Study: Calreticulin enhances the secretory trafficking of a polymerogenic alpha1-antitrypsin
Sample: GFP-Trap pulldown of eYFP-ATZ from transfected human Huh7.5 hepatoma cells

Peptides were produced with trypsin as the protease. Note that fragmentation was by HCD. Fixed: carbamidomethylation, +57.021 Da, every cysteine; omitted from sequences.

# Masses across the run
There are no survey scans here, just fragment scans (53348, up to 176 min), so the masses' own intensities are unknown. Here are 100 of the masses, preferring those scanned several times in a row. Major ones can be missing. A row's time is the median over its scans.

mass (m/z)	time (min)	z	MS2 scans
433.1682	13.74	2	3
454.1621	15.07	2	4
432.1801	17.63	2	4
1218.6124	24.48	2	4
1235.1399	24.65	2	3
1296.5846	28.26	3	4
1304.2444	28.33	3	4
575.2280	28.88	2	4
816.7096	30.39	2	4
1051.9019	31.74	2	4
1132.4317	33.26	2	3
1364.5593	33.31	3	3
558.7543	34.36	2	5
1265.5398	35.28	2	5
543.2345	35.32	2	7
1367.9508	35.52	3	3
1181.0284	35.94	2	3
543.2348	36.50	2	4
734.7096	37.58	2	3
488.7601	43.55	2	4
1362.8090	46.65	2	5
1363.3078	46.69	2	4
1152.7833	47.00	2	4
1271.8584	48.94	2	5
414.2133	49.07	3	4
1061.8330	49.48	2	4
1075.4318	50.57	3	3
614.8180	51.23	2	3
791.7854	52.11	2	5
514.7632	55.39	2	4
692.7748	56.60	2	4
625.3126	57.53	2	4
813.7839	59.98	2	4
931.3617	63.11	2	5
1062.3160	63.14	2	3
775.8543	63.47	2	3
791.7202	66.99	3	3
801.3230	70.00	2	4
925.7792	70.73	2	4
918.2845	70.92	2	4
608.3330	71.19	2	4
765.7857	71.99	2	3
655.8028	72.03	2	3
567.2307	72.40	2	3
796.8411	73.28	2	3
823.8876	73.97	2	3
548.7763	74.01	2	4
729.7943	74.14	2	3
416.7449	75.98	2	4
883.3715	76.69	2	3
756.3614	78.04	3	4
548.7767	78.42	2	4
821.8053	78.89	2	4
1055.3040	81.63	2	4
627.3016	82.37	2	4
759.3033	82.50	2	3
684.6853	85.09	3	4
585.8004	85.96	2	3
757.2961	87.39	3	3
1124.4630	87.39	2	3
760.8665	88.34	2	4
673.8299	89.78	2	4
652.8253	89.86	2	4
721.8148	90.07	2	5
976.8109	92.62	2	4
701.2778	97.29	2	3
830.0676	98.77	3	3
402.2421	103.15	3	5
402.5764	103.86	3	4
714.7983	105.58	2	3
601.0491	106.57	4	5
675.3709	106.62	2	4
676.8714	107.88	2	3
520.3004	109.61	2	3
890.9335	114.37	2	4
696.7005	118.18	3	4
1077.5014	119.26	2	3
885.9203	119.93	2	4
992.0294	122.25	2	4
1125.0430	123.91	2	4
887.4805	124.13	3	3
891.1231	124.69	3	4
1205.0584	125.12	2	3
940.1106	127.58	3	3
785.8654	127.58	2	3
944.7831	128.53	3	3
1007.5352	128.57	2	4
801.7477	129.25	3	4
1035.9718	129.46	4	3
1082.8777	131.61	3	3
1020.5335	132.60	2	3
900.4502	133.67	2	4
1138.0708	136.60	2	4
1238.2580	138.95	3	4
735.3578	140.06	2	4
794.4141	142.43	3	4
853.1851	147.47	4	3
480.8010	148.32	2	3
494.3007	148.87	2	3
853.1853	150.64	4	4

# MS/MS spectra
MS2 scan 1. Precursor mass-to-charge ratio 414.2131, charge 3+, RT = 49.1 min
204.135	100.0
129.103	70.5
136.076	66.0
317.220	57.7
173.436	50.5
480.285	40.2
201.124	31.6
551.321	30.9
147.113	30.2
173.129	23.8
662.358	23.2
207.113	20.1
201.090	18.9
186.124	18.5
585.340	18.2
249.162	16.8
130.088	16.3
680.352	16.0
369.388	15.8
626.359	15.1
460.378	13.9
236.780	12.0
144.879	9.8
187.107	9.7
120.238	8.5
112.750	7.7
Best candidate: MKETAEAYLGK, 0.99
Fragment matches: 129.103 (y1-H2O), 130.088 (y1-NH3), 136.076 (Imm-Y), 147.113 (y1), 186.124 (y2-H2O), 187.107 (y2-NH3), 204.135 (y2), 317.220 (y3), 480.285 (y4), 551.321 (y5), 662.358 (y6-H2O)

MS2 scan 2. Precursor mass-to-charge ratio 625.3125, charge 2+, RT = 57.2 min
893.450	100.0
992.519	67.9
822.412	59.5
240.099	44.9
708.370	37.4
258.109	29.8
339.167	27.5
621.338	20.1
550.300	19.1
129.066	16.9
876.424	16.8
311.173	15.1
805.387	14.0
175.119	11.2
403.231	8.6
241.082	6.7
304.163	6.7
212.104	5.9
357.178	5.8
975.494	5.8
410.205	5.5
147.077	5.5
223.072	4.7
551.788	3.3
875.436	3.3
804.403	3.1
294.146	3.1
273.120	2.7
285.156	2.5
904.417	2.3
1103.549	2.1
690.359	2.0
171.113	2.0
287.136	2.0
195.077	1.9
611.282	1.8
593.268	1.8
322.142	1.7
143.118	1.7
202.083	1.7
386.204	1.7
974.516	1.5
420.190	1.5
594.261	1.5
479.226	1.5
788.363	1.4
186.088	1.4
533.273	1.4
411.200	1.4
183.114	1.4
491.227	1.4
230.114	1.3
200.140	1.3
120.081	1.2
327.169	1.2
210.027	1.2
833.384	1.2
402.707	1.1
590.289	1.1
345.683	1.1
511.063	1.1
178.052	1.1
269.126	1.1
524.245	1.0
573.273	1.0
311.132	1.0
Best candidate: EQVANSAFVER, 0.99
Fragment matches: 120.081 (Imm-F), 143.118 (internal VA-CO), 171.113 (internal VA), 175.119 (y1), 186.088 (internal AN), 202.083 (internal NS), 230.114 (a2), 240.099 (b2-H2O), 241.082 (b2-NH3), 258.109 (b2), 273.120 (internal ANS), 285.156 (internal VAN), 287.136 (y2-NH3), 304.163 (y2), 311.173 (y5++), 339.167 (b3-H2O), 345.683 (y6-H2O++), 357.178 (b3), 386.204 (y3-NH3), 402.707 (y7-H2O++), 403.231 (y3), 410.205 (b4-H2O), 420.190 (internal NSAF), 524.245 (b5-H2O), 533.273 (y4-NH3), 550.300 (y4), 551.788 (y10-H2O++), 611.282 (b6-H2O), 621.338 (y5), 690.359 (y6-H2O), 708.370 (y6), 804.403 (y7-H2O), 805.387 (y7-NH3), 822.412 (y7), 875.436 (y8-H2O), 876.424 (y8-NH3), 893.450 (y8), 974.516 (y9-H2O), 975.494 (y9-NH3), 992.519 (y9), 1103.549 (y10-NH3)

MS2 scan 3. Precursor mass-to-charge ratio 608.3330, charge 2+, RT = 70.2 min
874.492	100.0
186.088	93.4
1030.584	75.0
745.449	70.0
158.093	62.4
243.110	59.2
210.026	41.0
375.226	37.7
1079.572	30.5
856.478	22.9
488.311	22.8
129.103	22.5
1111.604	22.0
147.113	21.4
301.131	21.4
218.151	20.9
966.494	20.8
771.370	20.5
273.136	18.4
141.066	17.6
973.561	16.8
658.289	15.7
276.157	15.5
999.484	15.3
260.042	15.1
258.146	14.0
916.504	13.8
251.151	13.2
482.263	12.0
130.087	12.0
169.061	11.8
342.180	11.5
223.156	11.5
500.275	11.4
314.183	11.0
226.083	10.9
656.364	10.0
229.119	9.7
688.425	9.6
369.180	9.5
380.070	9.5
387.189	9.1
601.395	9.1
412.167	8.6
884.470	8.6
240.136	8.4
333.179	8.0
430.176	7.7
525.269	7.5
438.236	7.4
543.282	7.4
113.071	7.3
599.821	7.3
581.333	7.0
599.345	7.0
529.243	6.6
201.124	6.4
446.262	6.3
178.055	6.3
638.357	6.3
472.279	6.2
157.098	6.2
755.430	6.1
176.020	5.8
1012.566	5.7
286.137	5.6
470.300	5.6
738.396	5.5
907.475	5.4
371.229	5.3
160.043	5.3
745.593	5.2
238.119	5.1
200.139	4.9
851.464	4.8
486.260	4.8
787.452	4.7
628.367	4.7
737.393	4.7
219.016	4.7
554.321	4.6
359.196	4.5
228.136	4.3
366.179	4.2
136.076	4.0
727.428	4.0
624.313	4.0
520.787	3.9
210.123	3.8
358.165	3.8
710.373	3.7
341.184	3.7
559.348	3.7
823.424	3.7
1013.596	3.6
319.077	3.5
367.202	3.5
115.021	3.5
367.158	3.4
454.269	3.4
Best candidate: NAGVEGSLIVEK, 0.99
Fragment matches: 129.103 (y1-H2O), 130.087 (y1-NH3), 147.113 (y1), 157.098 (internal GV), 158.093 (a2), 169.061 (b2-NH3), 186.088 (b2), 201.124 (internal SL), 226.083 (b3-NH3), 228.136 (internal AGV), 229.119 (internal VE), 243.110 (b3), 258.146 (y2-H2O), 276.157 (y2), 314.183 (a4), 342.180 (b4), 371.229 (internal GSLI), 375.226 (y3), 387.189 (internal EGSL), 470.300 (y4-H2O), 488.311 (y4), 599.821 (p-NH3++), 601.395 (y5), 688.425 (y6), 745.449 (y7), 856.478 (y8-H2O), 874.492 (y8), 973.561 (y9), 1012.566 (y10-H2O), 1030.584 (y10)
Likely also present: HYEVEILDAK [z=2] - 218.151 (y2), 301.131 (b2), 333.179 (y3), 430.176 (b3), 446.262 (y4), 529.243 (b4), 559.348 (y5), 658.289 (b5), 771.370 (b6), 916.504 (y8), 999.484 (b8), 1079.572 (y9)

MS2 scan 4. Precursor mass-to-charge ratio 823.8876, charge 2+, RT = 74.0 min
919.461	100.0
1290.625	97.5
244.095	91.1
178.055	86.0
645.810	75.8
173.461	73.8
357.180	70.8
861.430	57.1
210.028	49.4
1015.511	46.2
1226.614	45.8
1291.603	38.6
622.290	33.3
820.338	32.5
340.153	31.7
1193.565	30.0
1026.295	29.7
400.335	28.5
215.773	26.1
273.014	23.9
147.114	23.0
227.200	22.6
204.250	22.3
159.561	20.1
Best candidate: QDLPNAM(ox)NAAEITDK, 0.90
Fragment matches: 147.114 (y1), 244.095 (b2), 340.153 (b3-NH3), 357.180 (b3), 622.290 (b6-NH3), 645.810 (y12++), 1015.511 (y10-CH4SO), 1193.565 (y11), 1226.614 (y12-CH4SO)

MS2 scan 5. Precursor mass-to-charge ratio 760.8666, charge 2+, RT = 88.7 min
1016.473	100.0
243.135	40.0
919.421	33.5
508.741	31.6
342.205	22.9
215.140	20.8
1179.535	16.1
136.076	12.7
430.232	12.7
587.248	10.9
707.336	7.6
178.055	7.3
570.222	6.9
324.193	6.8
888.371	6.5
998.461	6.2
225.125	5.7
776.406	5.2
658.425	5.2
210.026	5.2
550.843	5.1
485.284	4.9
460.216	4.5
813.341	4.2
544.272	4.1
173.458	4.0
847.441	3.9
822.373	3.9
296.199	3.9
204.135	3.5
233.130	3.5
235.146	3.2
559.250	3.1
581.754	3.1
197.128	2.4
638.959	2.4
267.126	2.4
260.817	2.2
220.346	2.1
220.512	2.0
Best candidate: ELVYPPDYNPEGK, 0.99
Fragment matches: 136.076 (Imm-Y), 204.135 (y2), 215.140 (a2), 225.125 (b2-H2O), 243.135 (b2), 324.193 (b3-H2O), 342.205 (b3), 430.232 (y4), 460.216 (y8++), 508.741 (y9++), 544.272 (y5), 581.754 (y10-NH3++), 587.248 (internal PPDYN), 707.336 (y6), 822.373 (y7), 919.421 (y8), 998.461 (y9-H2O), 1016.473 (y9), 1179.535 (y10)

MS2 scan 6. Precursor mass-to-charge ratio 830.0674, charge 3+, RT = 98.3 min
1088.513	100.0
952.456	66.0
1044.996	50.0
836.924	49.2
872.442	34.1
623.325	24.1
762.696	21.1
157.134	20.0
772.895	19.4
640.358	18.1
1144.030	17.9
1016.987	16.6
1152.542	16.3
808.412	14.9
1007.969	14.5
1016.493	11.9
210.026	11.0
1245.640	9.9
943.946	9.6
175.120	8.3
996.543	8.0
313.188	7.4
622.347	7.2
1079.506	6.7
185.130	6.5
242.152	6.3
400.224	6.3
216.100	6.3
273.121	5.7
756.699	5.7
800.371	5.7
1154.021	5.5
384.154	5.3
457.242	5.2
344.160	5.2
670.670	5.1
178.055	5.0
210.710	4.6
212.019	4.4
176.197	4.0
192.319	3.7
Best candidate: ALQSGQCAGAALDVFTEEPPRDR, 0.99
Fragment matches: 157.134 (a2), 175.120 (y1), 185.130 (b2), 216.100 (internal QS), 242.152 (internal LQ), 273.121 (y2-NH3), 313.188 (b3), 400.224 (b4), 457.242 (b5), 622.347 (y5-H2O), 623.325 (y10++), 640.358 (y5), 772.895 (y13++), 808.412 (y14++), 836.924 (y15++), 872.442 (y16++), 943.946 (y17-NH3++), 952.456 (y17++), 1007.969 (y18-NH3++), 1016.493 (y18++), 1016.987 (y18++ iso1), 1044.996 (y19++), 1079.506 (y20-H2O++), 1088.513 (y20++), 1144.030 (y21-NH3++), 1152.542 (y21++), 1245.640 (y10)

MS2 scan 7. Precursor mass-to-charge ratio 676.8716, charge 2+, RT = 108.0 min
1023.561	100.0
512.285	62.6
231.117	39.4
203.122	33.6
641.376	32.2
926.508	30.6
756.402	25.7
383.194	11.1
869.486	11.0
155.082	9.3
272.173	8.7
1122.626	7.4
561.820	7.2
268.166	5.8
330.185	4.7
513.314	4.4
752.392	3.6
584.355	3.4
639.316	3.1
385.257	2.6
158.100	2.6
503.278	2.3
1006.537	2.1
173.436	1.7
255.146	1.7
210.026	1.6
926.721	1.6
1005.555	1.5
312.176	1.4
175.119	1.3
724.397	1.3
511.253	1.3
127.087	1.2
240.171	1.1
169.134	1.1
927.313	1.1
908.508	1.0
Best candidate: MVVPGLDGAQIPR, 0.99
Fragment matches: 127.087 (internal PG-CO), 155.082 (internal PG), 175.119 (y1), 203.122 (a2), 231.117 (b2), 255.146 (y2-NH3), 268.166 (internal PGL), 272.173 (y2), 312.176 (b3-H2O), 330.185 (b3), 383.194 (internal PGLD), 385.257 (y3), 503.278 (y10-H2O++), 511.253 (internal PGLDGA), 512.285 (y10++), 513.314 (y4), 561.820 (y11++), 584.355 (y5), 641.376 (y6), 756.402 (y7), 869.486 (y8), 926.508 (y9), 1005.555 (y10-H2O), 1006.537 (y10-NH3), 1023.561 (y10), 1122.626 (y11)

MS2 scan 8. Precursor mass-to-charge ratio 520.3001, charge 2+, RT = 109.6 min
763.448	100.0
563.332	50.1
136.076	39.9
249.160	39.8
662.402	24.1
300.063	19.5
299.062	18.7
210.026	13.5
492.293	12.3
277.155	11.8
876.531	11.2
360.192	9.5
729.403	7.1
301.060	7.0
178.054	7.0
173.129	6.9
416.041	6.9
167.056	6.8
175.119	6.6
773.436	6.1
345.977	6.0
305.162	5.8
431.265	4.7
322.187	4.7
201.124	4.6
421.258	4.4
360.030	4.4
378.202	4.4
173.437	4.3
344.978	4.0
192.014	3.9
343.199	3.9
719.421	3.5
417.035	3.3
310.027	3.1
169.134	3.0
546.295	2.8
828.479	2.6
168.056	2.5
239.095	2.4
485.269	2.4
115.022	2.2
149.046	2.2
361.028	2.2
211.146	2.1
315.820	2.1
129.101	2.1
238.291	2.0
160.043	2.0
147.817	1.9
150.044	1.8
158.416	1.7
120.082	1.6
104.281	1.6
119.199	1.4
Best candidate: YLTVAAVFR, 0.99
Fragment matches: 120.082 (Imm-F), 136.076 (Imm-Y), 173.129 (internal TV-CO), 175.119 (y1), 201.124 (internal TV), 249.160 (a2), 277.155 (b2), 305.162 (y2-NH3), 322.187 (y2), 343.199 (internal TVAA), 360.192 (b3-H2O), 378.202 (b3), 421.258 (y3), 492.293 (y4), 563.332 (y5), 662.402 (y6), 763.448 (y7), 876.531 (y8)

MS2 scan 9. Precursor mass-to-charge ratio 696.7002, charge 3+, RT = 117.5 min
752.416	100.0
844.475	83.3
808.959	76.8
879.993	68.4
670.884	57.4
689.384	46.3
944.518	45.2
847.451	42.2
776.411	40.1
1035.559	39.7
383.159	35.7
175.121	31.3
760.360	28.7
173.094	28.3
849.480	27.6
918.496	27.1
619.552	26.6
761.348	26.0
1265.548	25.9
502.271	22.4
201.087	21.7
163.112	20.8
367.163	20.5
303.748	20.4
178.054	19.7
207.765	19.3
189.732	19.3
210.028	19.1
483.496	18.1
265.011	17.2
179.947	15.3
Best candidate: EAEAAIYHLQLFEELRR, 0.90
Fragment matches: 173.094 (a2), 175.121 (y1), 201.087 (b2), 383.159 (b4-H2O), 670.884 (y10++), 752.416 (y11++), 808.959 (y12++), 844.475 (y13++), 879.993 (y14++), 944.518 (y15++)

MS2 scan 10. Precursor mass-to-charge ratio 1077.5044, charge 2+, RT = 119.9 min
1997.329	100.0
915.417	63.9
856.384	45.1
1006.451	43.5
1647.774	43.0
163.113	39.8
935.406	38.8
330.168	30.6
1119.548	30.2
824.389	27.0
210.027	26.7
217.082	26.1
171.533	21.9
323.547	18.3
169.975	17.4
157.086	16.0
Best candidate: SEIIPM(ox)FSNLASDEQDSVR, 0.90
Fragment matches: 217.082 (b2), 330.168 (b3), 824.389 (y15-CH4SO++), 856.384 (y15++), 935.406 (y8), 1006.451 (y9), 1119.548 (y10), 1647.774 (y15-CH4SO)

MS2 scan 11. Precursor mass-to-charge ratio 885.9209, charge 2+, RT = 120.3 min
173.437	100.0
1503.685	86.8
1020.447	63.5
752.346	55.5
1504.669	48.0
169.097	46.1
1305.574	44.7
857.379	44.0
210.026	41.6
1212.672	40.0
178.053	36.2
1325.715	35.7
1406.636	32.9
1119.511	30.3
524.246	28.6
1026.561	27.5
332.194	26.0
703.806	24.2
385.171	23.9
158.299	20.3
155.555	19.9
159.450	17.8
Best candidate: APVPTGEVYFADSFDR, 0.99
Fragment matches: 169.097 (b2), 385.171 (internal PTGE), 524.246 (y4), 703.806 (y12++), 752.346 (y13++), 857.379 (y7), 1020.447 (y8), 1119.511 (y9), 1305.574 (y11), 1406.636 (y12), 1503.685 (y13)

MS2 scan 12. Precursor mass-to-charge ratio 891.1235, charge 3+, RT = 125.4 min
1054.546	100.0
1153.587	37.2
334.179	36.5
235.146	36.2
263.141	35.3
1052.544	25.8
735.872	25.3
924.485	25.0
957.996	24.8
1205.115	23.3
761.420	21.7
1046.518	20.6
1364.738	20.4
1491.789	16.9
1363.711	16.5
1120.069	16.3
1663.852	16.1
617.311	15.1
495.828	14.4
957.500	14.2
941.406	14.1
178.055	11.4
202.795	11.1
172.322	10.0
Best candidate: YVAVMPPHIGDQPLTGAYTVTLDGR, 0.99
Fragment matches: 235.146 (a2), 263.141 (b2), 334.179 (b3), 617.311 (internal PPHIGD), 761.420 (y7), 924.485 (y8), 957.500 (y18++), 957.996 (y18++ iso1), 1052.544 (y10), 1054.546 (y20++), 1120.069 (y21++), 1153.587 (y11), 1205.115 (y23++), 1363.711 (y13), 1491.789 (y14), 1663.852 (y16)

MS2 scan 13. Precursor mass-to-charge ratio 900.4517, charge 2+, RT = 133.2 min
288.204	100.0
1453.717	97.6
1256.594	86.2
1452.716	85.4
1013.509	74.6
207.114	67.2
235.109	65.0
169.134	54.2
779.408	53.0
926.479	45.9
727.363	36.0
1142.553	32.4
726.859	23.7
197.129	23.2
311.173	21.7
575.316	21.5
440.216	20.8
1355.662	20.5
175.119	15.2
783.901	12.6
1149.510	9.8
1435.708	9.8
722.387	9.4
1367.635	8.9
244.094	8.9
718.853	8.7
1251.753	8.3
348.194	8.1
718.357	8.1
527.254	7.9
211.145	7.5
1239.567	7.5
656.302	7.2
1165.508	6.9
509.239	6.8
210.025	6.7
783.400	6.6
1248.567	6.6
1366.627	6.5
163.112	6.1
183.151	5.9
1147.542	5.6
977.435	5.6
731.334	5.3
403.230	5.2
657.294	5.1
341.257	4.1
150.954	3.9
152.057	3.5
Best candidate: AYLPVNESFGFTADLR, 0.99
Fragment matches: 169.134 (internal PV-CO), 175.119 (y1), 183.151 (internal LP-CO), 197.129 (internal PV), 207.114 (a2), 211.145 (internal LP), 235.109 (b2), 244.094 (internal NE), 288.204 (y2), 311.173 (internal PVN), 348.194 (b3), 403.230 (y3), 440.216 (internal PVNE), 575.316 (y5), 722.387 (y6), 726.859 (y13++), 727.363 (y13++ iso1), 779.408 (y7), 783.400 (y14++), 926.479 (y8), 1013.509 (y9), 1142.553 (y10), 1239.567 (y11-NH3), 1256.594 (y11), 1355.662 (y12), 1452.716 (y13), 1453.717 (y13 iso1)

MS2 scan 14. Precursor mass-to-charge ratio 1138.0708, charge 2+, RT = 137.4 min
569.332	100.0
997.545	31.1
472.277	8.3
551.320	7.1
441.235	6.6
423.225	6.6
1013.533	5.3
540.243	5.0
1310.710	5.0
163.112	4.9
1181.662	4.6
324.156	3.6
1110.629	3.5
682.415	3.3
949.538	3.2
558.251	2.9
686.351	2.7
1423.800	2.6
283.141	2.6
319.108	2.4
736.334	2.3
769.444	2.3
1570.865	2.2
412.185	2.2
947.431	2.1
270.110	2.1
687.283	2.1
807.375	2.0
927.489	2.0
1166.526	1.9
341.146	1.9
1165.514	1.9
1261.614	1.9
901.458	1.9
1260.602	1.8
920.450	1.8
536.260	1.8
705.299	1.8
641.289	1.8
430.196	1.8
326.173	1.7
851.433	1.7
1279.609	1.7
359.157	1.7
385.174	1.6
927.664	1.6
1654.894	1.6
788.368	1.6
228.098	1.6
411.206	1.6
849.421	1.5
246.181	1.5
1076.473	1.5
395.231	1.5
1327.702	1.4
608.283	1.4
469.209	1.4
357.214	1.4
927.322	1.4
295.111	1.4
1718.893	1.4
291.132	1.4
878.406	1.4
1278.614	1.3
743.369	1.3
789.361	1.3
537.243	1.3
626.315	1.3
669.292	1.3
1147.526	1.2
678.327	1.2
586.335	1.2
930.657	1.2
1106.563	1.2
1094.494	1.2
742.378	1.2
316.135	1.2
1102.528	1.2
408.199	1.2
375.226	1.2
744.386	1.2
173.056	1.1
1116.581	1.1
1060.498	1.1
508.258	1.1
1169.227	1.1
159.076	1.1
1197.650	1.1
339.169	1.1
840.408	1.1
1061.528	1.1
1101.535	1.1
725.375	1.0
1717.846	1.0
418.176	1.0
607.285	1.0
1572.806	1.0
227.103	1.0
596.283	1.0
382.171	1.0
Best candidate: GTEAAGAM(ox)FLEAIPMSIPPEVK, 0.99
Fragment matches: 159.076 (b2), 227.103 (internal PE), 246.181 (y2), 270.110 (b3-H2O), 295.111 (internal M(ox)F), 316.135 (internal PMS), 324.156 (internal PPE), 326.173 (internal PEV), 341.146 (b4-H2O), 357.214 (y3-H2O), 359.157 (b4), 375.226 (y3), 395.231 (internal SIPP), 408.199 (internal M(ox)FL), 412.185 (b5-H2O), 423.225 (internal PPEV), 430.196 (b5), 469.209 (b6-H2O), 472.277 (y4), 537.243 (internal M(ox)FLE), 540.243 (b7-H2O), 551.320 (y5-H2O), 558.251 (b7), 569.332 (y5), 641.289 (b8-CH4SO), 682.415 (y6), 687.283 (b8-H2O), 705.299 (b8), 769.444 (y7), 947.431 (b10-H2O), 997.545 (y9), 1076.473 (b11-H2O), 1094.494 (b11), 1110.629 (y10), 1147.526 (b12-H2O), 1165.514 (b12), 1166.526 (b12 iso1), 1181.662 (y11), 1260.602 (b13-H2O), 1261.614 (b13-H2O iso1), 1278.614 (b13), 1279.609 (b13 iso1), 1310.710 (y12), 1423.800 (y13), 1570.865 (y14)

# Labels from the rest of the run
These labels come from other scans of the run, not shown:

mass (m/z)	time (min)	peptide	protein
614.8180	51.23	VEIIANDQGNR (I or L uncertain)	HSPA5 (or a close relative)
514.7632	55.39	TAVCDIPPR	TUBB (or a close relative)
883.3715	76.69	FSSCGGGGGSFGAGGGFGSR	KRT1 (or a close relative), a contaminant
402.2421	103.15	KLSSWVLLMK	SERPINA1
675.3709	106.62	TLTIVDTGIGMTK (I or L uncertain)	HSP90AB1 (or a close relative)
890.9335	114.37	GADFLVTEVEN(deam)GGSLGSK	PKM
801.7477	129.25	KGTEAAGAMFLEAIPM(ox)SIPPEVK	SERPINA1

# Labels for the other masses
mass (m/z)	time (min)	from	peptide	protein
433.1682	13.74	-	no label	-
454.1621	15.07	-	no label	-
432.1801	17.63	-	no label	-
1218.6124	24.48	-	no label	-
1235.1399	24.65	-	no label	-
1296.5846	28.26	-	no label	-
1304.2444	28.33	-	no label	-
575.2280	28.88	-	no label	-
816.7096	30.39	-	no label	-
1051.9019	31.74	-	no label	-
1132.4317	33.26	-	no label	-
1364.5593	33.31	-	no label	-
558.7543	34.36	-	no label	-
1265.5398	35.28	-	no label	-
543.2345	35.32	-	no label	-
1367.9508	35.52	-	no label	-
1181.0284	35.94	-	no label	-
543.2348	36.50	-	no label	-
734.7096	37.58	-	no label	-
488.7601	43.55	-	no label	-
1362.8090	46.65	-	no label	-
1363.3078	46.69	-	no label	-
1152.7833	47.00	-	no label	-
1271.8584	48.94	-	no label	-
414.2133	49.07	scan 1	MKETAEAYLGK	HSPA5
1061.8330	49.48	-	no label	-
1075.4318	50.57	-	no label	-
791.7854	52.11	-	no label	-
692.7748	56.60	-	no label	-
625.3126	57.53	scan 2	EQVANSAFVER	HSP90AB1 (or a close relative)
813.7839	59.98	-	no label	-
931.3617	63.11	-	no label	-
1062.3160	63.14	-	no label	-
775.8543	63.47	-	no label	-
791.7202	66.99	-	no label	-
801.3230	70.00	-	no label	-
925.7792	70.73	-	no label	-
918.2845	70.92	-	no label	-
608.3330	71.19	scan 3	NAGVEGSLIVEK	HSPD1
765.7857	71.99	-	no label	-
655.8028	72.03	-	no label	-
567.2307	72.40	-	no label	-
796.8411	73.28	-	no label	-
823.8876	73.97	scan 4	QDLPNAM(ox)NAAEITDK	ARF1 (or a close relative)
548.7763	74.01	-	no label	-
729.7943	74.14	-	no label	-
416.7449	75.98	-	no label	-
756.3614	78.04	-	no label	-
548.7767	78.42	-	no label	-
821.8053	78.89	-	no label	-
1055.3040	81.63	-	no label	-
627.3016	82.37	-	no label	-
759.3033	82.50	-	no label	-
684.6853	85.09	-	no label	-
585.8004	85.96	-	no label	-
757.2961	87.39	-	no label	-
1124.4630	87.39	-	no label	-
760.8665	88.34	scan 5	ELVYPPDYNPEGK	XRCC6
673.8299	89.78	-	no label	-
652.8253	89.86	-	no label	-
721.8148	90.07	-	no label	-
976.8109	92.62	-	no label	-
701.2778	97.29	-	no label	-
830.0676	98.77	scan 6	ALQSGQCAGAALDVFTEEPPRDR	PHGDH
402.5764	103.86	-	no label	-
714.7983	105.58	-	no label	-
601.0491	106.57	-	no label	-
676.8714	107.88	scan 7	MVVPGLDGAQIPR	FASN
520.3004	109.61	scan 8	YLTVAAVFR	TUBB (or a close relative)
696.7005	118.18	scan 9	EAEAAIYHLQLFEELRR	PKM
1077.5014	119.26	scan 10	SEIIPM(ox)FSNLASDEQDSVR	PPP2R1A
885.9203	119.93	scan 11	APVPTGEVYFADSFDR	CANX
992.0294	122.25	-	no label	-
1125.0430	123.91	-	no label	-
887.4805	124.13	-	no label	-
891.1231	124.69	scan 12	YVAVMPPHIGDQPLTGAYTVTLDGR	BLVRB
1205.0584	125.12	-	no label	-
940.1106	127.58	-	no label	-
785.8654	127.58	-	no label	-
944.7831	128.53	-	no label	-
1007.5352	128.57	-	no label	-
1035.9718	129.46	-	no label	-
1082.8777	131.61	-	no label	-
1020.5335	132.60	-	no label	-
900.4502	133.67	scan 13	AYLPVNESFGFTADLR	EEF2
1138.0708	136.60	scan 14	GTEAAGAM(ox)FLEAIPMSIPPEVK	SERPINA1
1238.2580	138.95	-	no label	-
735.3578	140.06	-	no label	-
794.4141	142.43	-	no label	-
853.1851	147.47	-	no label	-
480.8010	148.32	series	probably a PEG-type polymer or detergent, one of a series 44.026 Da apart in neutral mass	-
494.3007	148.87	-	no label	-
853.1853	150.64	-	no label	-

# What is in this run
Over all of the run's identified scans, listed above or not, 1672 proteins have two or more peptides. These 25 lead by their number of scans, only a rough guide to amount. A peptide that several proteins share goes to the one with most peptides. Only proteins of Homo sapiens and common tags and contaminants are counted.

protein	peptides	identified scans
Alpha-1-antitrypsin (SERPINA1, P01009)	59	404
Elongation factor 1-alpha 1 (EEF1A1, P68104) (or a close relative)	32	207
Cytoplasmic dynein 1 heavy chain 1 (DYNC1H1, Q14204)	137	150
Fatty acid synthase (FASN, P49327)	93	139
Endoplasmic reticulum chaperone BiP (HSPA5, P11021)	56	121
Tubulin beta chain (TUBB, P07437)	32	114
Heat shock protein HSP 90-beta (HSP90AB1, P08238)	53	109
Green fluorescent protein (GFP, P42212, Aequorea victoria)	16	105
Keratin, type II cytoskeletal 1 (KRT1, P04264), a common contaminant	45	88
Pyruvate kinase PKM (PKM, P14618)	43	88
Trypsin (P00761, Sus scrofa), a common contaminant	28	88
DNA-dependent protein kinase catalytic subunit (PRKDC, P78527)	77	80
60 kDa heat shock protein, mitochondrial (HSPD1, P10809)	36	79
Talin-1 (TLN1, Q9Y490)	71	75
Keratin, type I cytoskeletal 9 (KRT9, P35527), a common contaminant	32	72
Elongation factor 2 (EEF2, P13639)	47	70
Heat shock cognate 71 kDa protein (HSPA8, P11142)	35	69
Tubulin alpha-1B chain (TUBA1B, P68363) (or a close relative)	26	66
Clathrin heavy chain 1 (CLTC, Q00610)	58	64
Bifunctional glutamate/proline--tRNA ligase (EPRS1, P07814)	51	56
Leucine-rich PPR motif-containing protein, mitochondrial (LRPPRC, P42704)	52	55
ATP-citrate synthase (ACLY, P53396)	42	51
Transitional endoplasmic reticulum ATPase (VCP, P55072)	42	51
X-ray repair cross-complementing protein 6 (XRCC6, P12956)	36	49
Pyruvate carboxylase, mitochondrial (PC, P11498)	45	48